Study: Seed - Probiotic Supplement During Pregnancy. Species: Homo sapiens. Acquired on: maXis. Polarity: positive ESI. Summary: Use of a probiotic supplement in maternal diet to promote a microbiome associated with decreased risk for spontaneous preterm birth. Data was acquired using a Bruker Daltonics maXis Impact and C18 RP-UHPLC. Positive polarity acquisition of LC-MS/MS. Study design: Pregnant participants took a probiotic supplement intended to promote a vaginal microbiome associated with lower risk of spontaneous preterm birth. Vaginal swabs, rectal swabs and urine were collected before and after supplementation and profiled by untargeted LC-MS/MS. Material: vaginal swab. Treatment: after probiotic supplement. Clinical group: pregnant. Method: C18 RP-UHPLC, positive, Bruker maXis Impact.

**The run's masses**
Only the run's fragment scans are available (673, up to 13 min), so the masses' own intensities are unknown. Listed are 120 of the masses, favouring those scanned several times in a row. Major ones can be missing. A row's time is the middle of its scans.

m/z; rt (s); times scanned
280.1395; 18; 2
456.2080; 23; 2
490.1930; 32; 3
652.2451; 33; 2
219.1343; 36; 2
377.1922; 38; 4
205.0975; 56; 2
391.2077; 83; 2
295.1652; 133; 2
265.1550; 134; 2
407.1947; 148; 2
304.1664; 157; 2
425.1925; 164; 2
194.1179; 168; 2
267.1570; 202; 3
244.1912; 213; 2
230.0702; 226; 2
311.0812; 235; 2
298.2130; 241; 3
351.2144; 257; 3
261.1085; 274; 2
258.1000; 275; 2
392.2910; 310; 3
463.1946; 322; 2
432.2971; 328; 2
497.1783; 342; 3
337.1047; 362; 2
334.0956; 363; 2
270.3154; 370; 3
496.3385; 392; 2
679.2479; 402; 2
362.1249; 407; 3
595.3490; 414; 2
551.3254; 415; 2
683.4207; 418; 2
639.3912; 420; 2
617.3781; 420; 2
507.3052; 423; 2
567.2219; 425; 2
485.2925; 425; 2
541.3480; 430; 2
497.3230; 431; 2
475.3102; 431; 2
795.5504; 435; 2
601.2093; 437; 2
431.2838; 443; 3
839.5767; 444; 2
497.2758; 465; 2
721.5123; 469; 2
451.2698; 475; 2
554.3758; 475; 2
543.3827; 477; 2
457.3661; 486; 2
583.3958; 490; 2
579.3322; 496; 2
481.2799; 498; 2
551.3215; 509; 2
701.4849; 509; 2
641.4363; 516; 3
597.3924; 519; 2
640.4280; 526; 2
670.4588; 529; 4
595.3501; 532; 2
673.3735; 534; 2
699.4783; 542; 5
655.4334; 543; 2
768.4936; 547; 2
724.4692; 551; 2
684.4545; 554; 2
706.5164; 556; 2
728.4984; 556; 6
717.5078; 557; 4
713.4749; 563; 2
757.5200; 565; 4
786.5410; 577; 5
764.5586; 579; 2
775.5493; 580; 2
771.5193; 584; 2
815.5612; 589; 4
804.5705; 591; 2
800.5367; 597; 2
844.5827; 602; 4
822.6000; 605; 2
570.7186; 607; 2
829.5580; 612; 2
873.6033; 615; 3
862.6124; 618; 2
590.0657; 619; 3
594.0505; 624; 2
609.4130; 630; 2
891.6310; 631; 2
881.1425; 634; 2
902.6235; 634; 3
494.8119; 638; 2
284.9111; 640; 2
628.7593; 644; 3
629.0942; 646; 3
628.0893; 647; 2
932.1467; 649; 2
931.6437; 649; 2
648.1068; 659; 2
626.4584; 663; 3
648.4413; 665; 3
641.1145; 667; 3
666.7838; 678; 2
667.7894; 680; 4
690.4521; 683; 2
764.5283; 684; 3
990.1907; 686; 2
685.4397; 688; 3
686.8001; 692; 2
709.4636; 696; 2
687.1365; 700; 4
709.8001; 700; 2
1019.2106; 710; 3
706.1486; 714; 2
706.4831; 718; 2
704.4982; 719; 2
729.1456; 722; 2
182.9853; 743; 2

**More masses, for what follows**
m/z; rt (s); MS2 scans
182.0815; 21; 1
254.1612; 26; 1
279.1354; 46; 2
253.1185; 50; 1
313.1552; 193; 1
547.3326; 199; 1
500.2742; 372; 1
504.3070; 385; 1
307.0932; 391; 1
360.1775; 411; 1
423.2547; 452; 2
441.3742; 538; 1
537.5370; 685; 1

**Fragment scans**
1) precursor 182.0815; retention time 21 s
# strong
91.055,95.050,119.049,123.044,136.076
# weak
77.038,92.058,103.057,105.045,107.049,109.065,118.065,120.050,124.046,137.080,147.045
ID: Tyrosine, C9H11NO3, [M+H]+, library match (level 2). SMILES NC(Cc1ccc(O)cc1)C(=O)O. Compound class: Organic acids and derivatives > Carboxylic acids and derivatives.
Assigned peaks:
m/z 147.045 C9H7O2+ loss of H2O + NH3
m/z 136.076 C8H10NO+ tyrosine immonium
m/z 123.044 C7H7O2+ loss of C2H5NO
m/z 119.049 C8H7O+ loss of CH5NO2
m/z 118.065 C8H8N+ loss of CH2O2 + H2O
m/z 109.065 C7H9O+ loss of C2H3NO2
m/z 107.049 C7H7O+ hydroxybenzyl
m/z 95.050 C6H7O+ loss of C3H5NO2
m/z 91.055 C7H7+ benzyl/tropylium
m/z 77.038 C6H5+ phenyl

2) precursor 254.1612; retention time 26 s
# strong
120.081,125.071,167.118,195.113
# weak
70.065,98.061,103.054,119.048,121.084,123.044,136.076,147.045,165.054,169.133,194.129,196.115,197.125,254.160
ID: [M+H]+ of C11H19N5O2; a weak lead is Verpacamide A, NC(N)=NCCCC1NC(=O)C2CCCN2C1=O or something close to it. Likely class: Carboxylic acids and derivatives.
Assigned peaks:
m/z 254.160 precursor
m/z 195.113 C10H15N2O2+ loss of CH5N3
m/z 194.129 C10H16N3O+ loss of CH4N2O
m/z 169.133 C9H17N2O+ loss of C2H3N3O
m/z 167.118 C9H15N2O+ loss of C2H5N3O
m/z 136.076 C8H10NO+
m/z 125.071 C6H9N2O+
m/z 123.044 C7H7O2+
m/z 120.081 C8H10N+
m/z 119.048 C8H7O+
m/z 103.054 C8H7+
m/z 98.061 C5H8NO+
m/z 70.065 C4H8N+

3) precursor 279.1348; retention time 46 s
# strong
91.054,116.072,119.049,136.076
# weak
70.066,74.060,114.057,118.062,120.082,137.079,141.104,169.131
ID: [M+H]+ of C14H18N2O4. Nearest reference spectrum tyrosyl-proline, NC(Cc1ccc(O)cc1)C(=O)N1CCCC1C(=O)O; the fit is partial, so an isomer is as likely. Belongs to Organic acids and derivatives > Carboxylic acids and derivatives.
Assigned peaks:
m/z 136.076 C8H10NO+
m/z 119.049 C8H7O+
m/z 116.072 C5H10NO2+
m/z 91.054 C7H7+
m/z 70.066 C4H8N+

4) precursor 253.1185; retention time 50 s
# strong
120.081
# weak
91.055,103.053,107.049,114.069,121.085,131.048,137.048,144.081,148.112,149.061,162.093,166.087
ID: [M+H]+ of C12H16N2O4; a weak lead is Ser-phe, NC(CO)C(=O)NC(Cc1ccccc1)C(=O)O or something close to it. Likely class: Carboxylic acids and derivatives.
Assigned peaks:
m/z 166.087 C9H12NO2+ loss of C3H5NO2
m/z 148.112 C10H14N+
m/z 144.081 C10H10N+
m/z 131.048 C9H7O+
m/z 120.081 C8H10N+
m/z 103.053 C8H7+

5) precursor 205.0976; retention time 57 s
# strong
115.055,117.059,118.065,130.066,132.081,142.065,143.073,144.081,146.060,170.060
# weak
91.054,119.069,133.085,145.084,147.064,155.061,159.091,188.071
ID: Tryptophan, C11H12N2O2, [M+H]+, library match (level 2). SMILES NC(Cc1c[nH]c2ccccc12)C(=O)O. (Indoles and derivatives).
Assigned peaks:
m/z 188.071 C11H10NO2+ loss of NH3
m/z 170.060 C11H8NO+ loss of H2O + NH3
m/z 159.091 C10H11N2+ tryptophan immonium
m/z 146.060 C9H8NO+ loss of C2H5NO
m/z 144.081 C10H10N+ loss of CH3NO2
m/z 142.065 C10H8N+ loss of CH5NO2
m/z 132.081 C9H10N+ loss of C2H3NO2
m/z 130.066 C9H8N+ indolylmethyl (quinolinium)
m/z 118.065 C8H8N+ loss of C3H5NO2
m/z 115.055 C9H7+ loss of C2H6N2O2
m/z 91.054 C7H7+

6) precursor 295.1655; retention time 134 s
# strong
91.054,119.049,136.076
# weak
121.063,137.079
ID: C15H22N2O4, seen as [M+H]+. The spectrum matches H-Tyr-Leu-OH, C(C)(C)CC(NC(=O)C(N)Cc1ccc(O)cc1)C(=O)O (MSI level 2). Ambiguous: H-Tyr-Ile-OH (CCC(C)C(NC(=O)C(N)Cc1ccc(O)cc1)C(=O)O) fits too.
Assigned peaks:
m/z 136.076 C8H10NO+
m/z 121.063 C3H9N2O3+
m/z 119.049 C8H7O+
m/z 91.054 C7H7+

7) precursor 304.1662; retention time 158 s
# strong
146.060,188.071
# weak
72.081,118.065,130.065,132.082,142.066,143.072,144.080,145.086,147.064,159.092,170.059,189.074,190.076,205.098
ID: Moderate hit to Val-trp, CC(C)C(N)C(=O)NC(Cc1c[nH]c2ccccc12)C(=O)O; C16H21N3O3 as [M+H]+. The formula is firmer than the structure. Class: Organic acids and derivatives / Carboxylic acids and derivatives.
Assigned peaks:
m/z 205.098 C11H13N2O2+ loss of C5H9NO
m/z 188.071 C11H10NO2+
m/z 170.059 C11H8NO+
m/z 159.092 C10H11N2+
m/z 146.060 C9H8NO+
m/z 144.080 C10H10N+
m/z 132.082 C9H10N+
m/z 130.065 C9H8N+
m/z 72.081 C4H10N+

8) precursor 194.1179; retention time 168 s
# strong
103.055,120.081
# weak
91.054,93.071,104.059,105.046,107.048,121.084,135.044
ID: Tentatively Ethyl L-phenylalanate, CCOC(=O)C(N)Cc1ccccc1 (C11H15NO2, [M+H]+). Likely class: Carboxylic acids and derivatives.
Assigned peaks:
m/z 135.044 C8H7O2+ loss of C3H9N
m/z 120.081 C8H10N+ loss of C3H6O2
m/z 107.048 C7H7O+ loss of C4H9NO
m/z 103.055 C8H7+ loss of C3H9NO2
m/z 93.071 C7H9+
Candidates for C11H15NO2 [M+H]+, with the chance of each:
0.63 Ethyl L-phenylalanate, CCOC(=O)C(N)Cc1ccccc1
0.37 not listed

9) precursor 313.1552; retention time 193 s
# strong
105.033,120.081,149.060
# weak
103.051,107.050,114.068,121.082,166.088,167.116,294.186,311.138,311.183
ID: [M+H]+ of C18H20N2O3; a weak lead is Phe-Phe, NC(Cc1ccccc1)C(=O)NC(Cc1ccccc1)C(=O)O or something close to it.
Assigned peaks:
m/z 166.088 C9H12NO2+
m/z 149.060 C9H9O2+
m/z 120.081 C8H10N+
m/z 107.050 C7H7O+
m/z 105.033 C7H5O+
m/z 103.051 C3H7N2O2+

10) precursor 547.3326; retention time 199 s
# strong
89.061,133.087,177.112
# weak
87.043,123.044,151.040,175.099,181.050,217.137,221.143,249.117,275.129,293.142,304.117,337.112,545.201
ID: Likely dodecaethylene glycol, OCCOCCOCCOCCOCCOCCOCCOCCOCCOCCOCCOCCO (C24H50O13, [M+H]+). Likely class: Organooxygen compounds.
Assigned peaks:
m/z 293.142 C16H21O5+
m/z 275.129 C16H19O4+
m/z 181.050 C9H9O4+
m/z 177.112 C8H17O4+
m/z 151.040 C8H7O3+
m/z 133.087 C6H13O3+
m/z 123.044 C7H7O2+
m/z 89.061 C4H9O2+
m/z 87.043 C4H7O2+
Candidates for C24H50O13 [M+H]+, with the chance of each:
0.75 dodecaethylene glycol, OCCOCCOCCOCCOCCOCCOCCOCCOCCOCCOCCOCCO
0.25 not listed

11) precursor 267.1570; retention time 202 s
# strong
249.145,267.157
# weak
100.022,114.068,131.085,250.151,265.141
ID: [M+Na]+ of C13H24O4; a weak lead is Brassylic acid, O=C(O)CCCCCCCCCCCC(=O)O or something close to it.
Assigned peaks:
m/z 267.157 precursor
m/z 249.145 C13H22NaO3+ loss of H2O
Candidates for C13H24O4 [M+Na]+, with the chance of each:
0.41 Brassylic acid, O=C(O)CCCCCCCCCCCC(=O)O
0.03 7-Megastigmene-3,5,6,9-tetraol, CC(O)C=CC1(O)C(C)(C)CC(O)CC1(C)O
0.56 not listed

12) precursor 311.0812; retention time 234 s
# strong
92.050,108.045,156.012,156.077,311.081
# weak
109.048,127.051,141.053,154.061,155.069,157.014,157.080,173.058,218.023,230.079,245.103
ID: Likely Sulfadimethoxine, COc1cc(NS(=O)(=O)c2ccc(N)cc2)nc(OC)n1 (C12H14N4O4S, [M+H]+). Likely class: Benzene and substituted derivatives.
Assigned peaks:
m/z 311.081 precursor
m/z 245.103 C12H13N4O2+ loss of H2O2S
m/z 218.023 C6H8N3O4S+ loss of C6H7N
m/z 156.077 C6H10N3O2+
m/z 156.012 C6H6NO2S+
m/z 154.061 C6H8N3O2+
m/z 108.045 C6H6NO+
m/z 92.050 C6H6N+
Candidates for C12H14N4O4S [M+H]+, with the chance of each:
0.79 Sulfadimethoxine, COc1cc(NS(=O)(=O)c2ccc(N)cc2)nc(OC)n1
0.09 sulphamoprine, COc1cc(OC)nc(NS(=O)(=O)c2ccc(N)cc2)n1
0.05 Sulfadoxine, COc1ncnc(NS(=O)(=O)c2ccc(N)cc2)c1OC
0.07 not listed

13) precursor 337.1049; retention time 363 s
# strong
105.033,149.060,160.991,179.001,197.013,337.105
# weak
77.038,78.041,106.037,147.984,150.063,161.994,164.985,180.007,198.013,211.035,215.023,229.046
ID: Likely Diethylene glycol dibenzoate, O=C(OCCOCCOC(=O)c1ccccc1)c1ccccc1 (C18H18O5, [M+Na]+).
Assigned peaks:
m/z 337.105 precursor
m/z 149.060 C9H9O2+
m/z 105.033 C7H5O+ benzoyl
Candidates for C18H18O5 [M+Na]+, with the chance of each:
0.86 Diethylene glycol dibenzoate, O=C(OCCOCCOC(=O)c1ccccc1)c1ccccc1
0.14 not listed

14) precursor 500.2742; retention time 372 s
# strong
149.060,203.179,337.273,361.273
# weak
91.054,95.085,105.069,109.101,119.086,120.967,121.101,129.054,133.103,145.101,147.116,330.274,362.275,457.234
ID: Probably LPE 18:2, C23H44NO7P, as [M+Na]+. This scan alone may not settle the call.
Assigned peaks:
m/z 457.234 C21H39NaO7P+ loss of C2H5N
m/z 361.273 C21H38NaO3+
m/z 330.274 C20H37NNaO+
m/z 149.060 C9H9O2+
m/z 133.103 C10H13+
m/z 121.101 C9H13+
m/z 120.967 C2H2O4P+
m/z 119.086 C9H11+
m/z 109.101 C8H13+
m/z 91.054 C7H7+

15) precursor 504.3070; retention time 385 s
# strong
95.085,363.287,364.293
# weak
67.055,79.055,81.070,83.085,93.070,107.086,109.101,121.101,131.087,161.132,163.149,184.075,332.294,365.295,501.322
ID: Level 3: LPE 20:3 | C25H46NO7P | [M+H]+.
Assigned peaks:
m/z 363.287 C23H39O3+
m/z 332.294 C22H38NO+
m/z 163.149 C12H19+
m/z 161.132 C12H17+
m/z 131.087 C10H11+
m/z 121.101 C9H13+
m/z 109.101 C8H13+
m/z 107.086 C8H11+
m/z 95.085 C7H11+
m/z 93.070 C7H9+
m/z 83.085 C6H11+
m/z 81.070 C6H9+
m/z 79.055 C6H7+
m/z 67.055 C5H7+

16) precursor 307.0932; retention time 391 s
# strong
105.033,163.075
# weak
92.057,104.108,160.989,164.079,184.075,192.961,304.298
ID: Tentatively CC(COC(=O)c1ccccc1)OC(=O)c1ccccc1 (C17H16O4, [M+Na]+). This scan alone may not settle the call.
Candidates for C17H16O4 [M+Na]+, with the chance of each:
0.65 CC(COC(=O)c1ccccc1)OC(=O)c1ccccc1
0.35 not listed

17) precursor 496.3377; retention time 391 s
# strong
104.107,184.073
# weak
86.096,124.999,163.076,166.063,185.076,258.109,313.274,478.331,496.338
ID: [M+H]+ of LPC 16:0, C24H50NO7P (rule-based lipid annotation). Branching and the place of the chain on the backbone are not determined.
Assigned peaks:
m/z 496.338 precursor
m/z 478.331 C24H49NO6P+ loss of H2O
m/z 313.274 C19H37O3+
m/z 184.073 C5H15NO4P+
m/z 124.999 C2H6O4P+
m/z 104.107 C5H14NO+
m/z 86.096 C5H12N+

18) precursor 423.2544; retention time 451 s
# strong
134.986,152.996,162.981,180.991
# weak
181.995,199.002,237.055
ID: Tentatively dibutyl 2-dibutoxyphosphorylbutanedioate, CCCCOC(=O)CC(C(=O)OCCCC)P(=O)(OCCCC)OCCCC (C20H39O7P, [M+H]+). Likely class: Organic phosphonic acids and derivatives.
Assigned peaks:
m/z 237.055 C8H14O6P+
m/z 180.991 C4H6O6P+
m/z 162.981 C4H4O5P+
m/z 152.996 C3H6O5P+
m/z 134.986 C3H4O4P+
Candidates for C20H39O7P [M+H]+, with the chance of each:
0.64 dibutyl 2-dibutoxyphosphorylbutanedioate, CCCCOC(=O)CC(C(=O)OCCCC)P(=O)(OCCCC)OCCCC
0.36 not listed

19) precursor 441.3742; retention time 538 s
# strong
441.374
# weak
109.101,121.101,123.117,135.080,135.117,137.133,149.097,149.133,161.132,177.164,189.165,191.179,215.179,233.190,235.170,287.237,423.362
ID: [M+H]+ of C30H48O2. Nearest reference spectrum 11-oxo-alpha-amyrin, CC1CCC2(C)CCC3(C)C(=CC(=O)C4C5(C)CCC(O)C(C)(C)C5CCC43C)C2C1C; the fit is partial, so an isomer is as likely.
Assigned peaks:
m/z 441.374 precursor
m/z 423.362 C30H47O+ loss of H2O
m/z 287.237 C20H31O+
m/z 235.170 C15H23O2+
m/z 233.190 C16H25O+
m/z 215.179 C16H23+
m/z 191.179 C14H23+
m/z 189.165 C14H21+
m/z 177.164 C13H21+
m/z 161.132 C12H17+
m/z 149.133 C11H17+
m/z 149.097 C10H13O+
m/z 137.133 C10H17+
m/z 135.117 C10H15+
m/z 135.080 C9H11O+
m/z 123.117 C9H15+
m/z 121.101 C9H13+
m/z 109.101 C8H13+

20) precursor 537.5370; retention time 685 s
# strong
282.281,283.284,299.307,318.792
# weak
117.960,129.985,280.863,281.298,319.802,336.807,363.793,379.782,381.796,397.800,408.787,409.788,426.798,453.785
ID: [M+H]+ of C34H68N2O2; a weak lead is N-[2-(hexadecanoylamino)ethyl]hexadecanamide, CCCCCCCCCCCCCCCC(=O)NCCNC(=O)CCCCCCCCCCCCCCC or something close to it. Likely class: Fatty Acyls.
Assigned peaks:
m/z 299.307 C18H39N2O+
m/z 282.281 C18H36NO+
m/z 281.298 C18H37N2+

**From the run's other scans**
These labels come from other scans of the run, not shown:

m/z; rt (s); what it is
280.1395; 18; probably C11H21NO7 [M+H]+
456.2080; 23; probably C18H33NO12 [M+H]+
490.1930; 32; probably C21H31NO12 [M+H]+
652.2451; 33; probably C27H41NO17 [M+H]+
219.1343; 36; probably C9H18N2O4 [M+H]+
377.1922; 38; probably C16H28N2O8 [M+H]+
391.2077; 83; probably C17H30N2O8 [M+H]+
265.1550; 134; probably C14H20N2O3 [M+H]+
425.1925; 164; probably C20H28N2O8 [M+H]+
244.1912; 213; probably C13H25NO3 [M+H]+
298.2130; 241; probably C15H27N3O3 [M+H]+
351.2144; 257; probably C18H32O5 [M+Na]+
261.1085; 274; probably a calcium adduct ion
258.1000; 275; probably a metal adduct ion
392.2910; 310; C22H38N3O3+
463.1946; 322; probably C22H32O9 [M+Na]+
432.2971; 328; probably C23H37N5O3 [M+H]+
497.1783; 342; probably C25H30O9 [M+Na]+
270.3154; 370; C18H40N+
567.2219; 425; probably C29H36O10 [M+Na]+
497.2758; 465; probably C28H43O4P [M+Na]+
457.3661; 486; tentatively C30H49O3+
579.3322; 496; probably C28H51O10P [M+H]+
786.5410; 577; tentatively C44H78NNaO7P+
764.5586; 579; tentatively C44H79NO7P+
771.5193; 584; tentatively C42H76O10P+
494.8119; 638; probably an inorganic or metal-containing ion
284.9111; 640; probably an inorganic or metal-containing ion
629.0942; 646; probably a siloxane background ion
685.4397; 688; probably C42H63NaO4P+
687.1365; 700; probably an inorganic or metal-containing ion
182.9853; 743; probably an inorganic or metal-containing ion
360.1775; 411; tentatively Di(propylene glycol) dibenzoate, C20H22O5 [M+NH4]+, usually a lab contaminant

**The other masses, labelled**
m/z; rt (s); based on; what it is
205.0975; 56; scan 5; putatively Tryptophan, C11H12N2O2 [M+H]+
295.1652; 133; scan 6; putatively H-Tyr-Leu-OH or an isomer, C15H22N2O4 [M+H]+
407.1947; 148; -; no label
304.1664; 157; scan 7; tentatively Val-trp or an isomer, C16H21N3O3 [M+H]+
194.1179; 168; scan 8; tentatively Ethyl L-phenylalanate, C11H15NO2 [M+H]+
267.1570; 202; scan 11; tentatively Brassylic acid or an isomer, C13H24O4 [M+Na]+, usually a lab contaminant
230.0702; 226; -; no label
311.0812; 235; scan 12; likely Sulfadimethoxine, C12H14N4O4S [M+H]+, often an added standard
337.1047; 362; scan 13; likely Diethylene glycol dibenzoate, C18H18O5 [M+Na]+, usually a lab contaminant
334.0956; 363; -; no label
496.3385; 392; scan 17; LPC 16:0, C24H50NO7P [M+H]+
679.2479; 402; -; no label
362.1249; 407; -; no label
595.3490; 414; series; likely an ethoxylated polymer, in a series with steps of C2H4O
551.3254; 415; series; likely an ethoxylated polymer, in a series with steps of C2H4O
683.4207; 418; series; likely an ethoxylated polymer, in a series with steps of C2H4O
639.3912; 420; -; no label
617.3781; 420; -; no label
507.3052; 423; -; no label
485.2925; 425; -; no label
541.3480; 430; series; likely an ethoxylated polymer, in a series with steps of C2H4O
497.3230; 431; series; likely an ethoxylated polymer, in a series with steps of C2H4O
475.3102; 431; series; likely an ethoxylated polymer, in a series with steps of C2H4O
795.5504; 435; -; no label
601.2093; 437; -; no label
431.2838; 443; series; likely an ethoxylated polymer, in a series with steps of C2H4O
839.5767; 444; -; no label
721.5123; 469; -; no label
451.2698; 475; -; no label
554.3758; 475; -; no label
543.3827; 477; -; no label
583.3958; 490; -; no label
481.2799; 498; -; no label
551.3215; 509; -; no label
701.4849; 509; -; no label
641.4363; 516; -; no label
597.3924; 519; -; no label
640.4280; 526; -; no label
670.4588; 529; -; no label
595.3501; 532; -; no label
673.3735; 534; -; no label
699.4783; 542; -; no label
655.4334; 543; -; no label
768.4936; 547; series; likely an ethoxylated polymer, in a series with steps of C2H4O
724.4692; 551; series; likely an ethoxylated polymer, in a series with steps of C2H4O
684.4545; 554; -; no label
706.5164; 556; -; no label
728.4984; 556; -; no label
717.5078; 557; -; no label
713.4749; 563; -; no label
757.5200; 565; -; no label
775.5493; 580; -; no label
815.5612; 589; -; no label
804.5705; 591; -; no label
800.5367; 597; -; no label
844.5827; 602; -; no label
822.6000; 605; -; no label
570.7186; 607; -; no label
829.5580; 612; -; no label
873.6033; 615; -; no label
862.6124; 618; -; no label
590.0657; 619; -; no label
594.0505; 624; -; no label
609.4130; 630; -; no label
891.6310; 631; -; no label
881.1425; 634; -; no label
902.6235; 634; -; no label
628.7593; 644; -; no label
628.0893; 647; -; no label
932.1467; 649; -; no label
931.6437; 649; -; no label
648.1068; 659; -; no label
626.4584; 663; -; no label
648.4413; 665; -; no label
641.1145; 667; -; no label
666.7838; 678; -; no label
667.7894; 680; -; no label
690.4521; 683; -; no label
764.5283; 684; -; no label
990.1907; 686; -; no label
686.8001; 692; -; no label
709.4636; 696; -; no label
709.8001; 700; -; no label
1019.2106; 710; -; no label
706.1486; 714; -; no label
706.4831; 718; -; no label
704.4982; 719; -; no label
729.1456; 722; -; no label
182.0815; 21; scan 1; putatively Tyrosine, C9H11NO3 [M+H]+
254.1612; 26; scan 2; tentatively Verpacamide A or an isomer, C11H19N5O2 [M+H]+
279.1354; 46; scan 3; tentatively tyrosyl-proline or an isomer, C14H18N2O4 [M+H]+
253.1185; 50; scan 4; tentatively Ser-phe or an isomer, C12H16N2O4 [M+H]+
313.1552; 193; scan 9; tentatively Phe-Phe or an isomer, C18H20N2O3 [M+H]+
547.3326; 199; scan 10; likely dodecaethylene glycol, C24H50O13 [M+H]+, usually a lab contaminant
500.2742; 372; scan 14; likely LPE 18:2, C23H44NO7P [M+Na]+
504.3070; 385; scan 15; LPE 20:3, C25H46NO7P [M+H]+
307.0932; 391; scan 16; tentatively CC(COC(=O)c1ccccc1)OC(=O)c1ccccc1, C17H16O4 [M+Na]+, usually a lab contaminant
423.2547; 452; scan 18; tentatively dibutyl 2-dibutoxyphosphorylbutanedioate, C20H39O7P [M+H]+, usually a lab contaminant
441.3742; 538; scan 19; tentatively 11-oxo-alpha-amyrin or an isomer, C30H48O2 [M+H]+
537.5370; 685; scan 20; tentatively N-[2-(hexadecanoylamino)ethyl]hexadecanamide or an isomer, C34H68N2O2 [M+H]+, usually a lab contaminant

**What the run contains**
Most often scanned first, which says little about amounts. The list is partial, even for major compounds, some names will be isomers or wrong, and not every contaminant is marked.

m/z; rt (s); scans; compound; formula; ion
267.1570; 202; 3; tentatively Brassylic acid or an isomer, usually a lab contaminant; C13H24O4; [M+Na]+
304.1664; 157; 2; tentatively Val-trp or an isomer; C16H21N3O3; [M+H]+
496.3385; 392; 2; LPC 16:0; C24H50NO7P; [M+H]+
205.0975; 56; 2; putatively Tryptophan; C11H12N2O2; [M+H]+
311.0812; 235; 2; likely Sulfadimethoxine, often an added standard; C12H14N4O4S; [M+H]+
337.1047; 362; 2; likely Diethylene glycol dibenzoate, usually a lab contaminant; C18H18O5; [M+Na]+
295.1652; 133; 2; putatively H-Tyr-Leu-OH or an isomer; C15H22N2O4; [M+H]+
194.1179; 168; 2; tentatively Ethyl L-phenylalanate; C11H15NO2; [M+H]+
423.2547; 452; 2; tentatively dibutyl 2-dibutoxyphosphorylbutanedioate, usually a lab contaminant; C20H39O7P; [M+H]+
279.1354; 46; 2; tentatively tyrosyl-proline or an isomer; C14H18N2O4; [M+H]+
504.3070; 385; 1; LPE 20:3; C25H46NO7P; [M+H]+
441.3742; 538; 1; tentatively 11-oxo-alpha-amyrin or an isomer; C30H48O2; [M+H]+
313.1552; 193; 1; tentatively Phe-Phe or an isomer; C18H20N2O3; [M+H]+
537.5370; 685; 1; tentatively N-[2-(hexadecanoylamino)ethyl]hexadecanamide or an isomer, usually a lab contaminant; C34H68N2O2; [M+H]+
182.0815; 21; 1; putatively Tyrosine; C9H11NO3; [M+H]+
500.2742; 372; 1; likely LPE 18:2; C23H44NO7P; [M+Na]+
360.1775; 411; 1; tentatively Di(propylene glycol) dibenzoate, usually a lab contaminant; C20H22O5; [M+NH4]+
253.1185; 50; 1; tentatively Ser-phe or an isomer; C12H16N2O4; [M+H]+
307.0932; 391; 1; tentatively CC(COC(=O)c1ccccc1)OC(=O)c1ccccc1, usually a lab contaminant; C17H16O4; [M+Na]+
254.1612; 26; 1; tentatively Verpacamide A or an isomer; C11H19N5O2; [M+H]+
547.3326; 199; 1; likely dodecaethylene glycol, usually a lab contaminant; C24H50O13; [M+H]+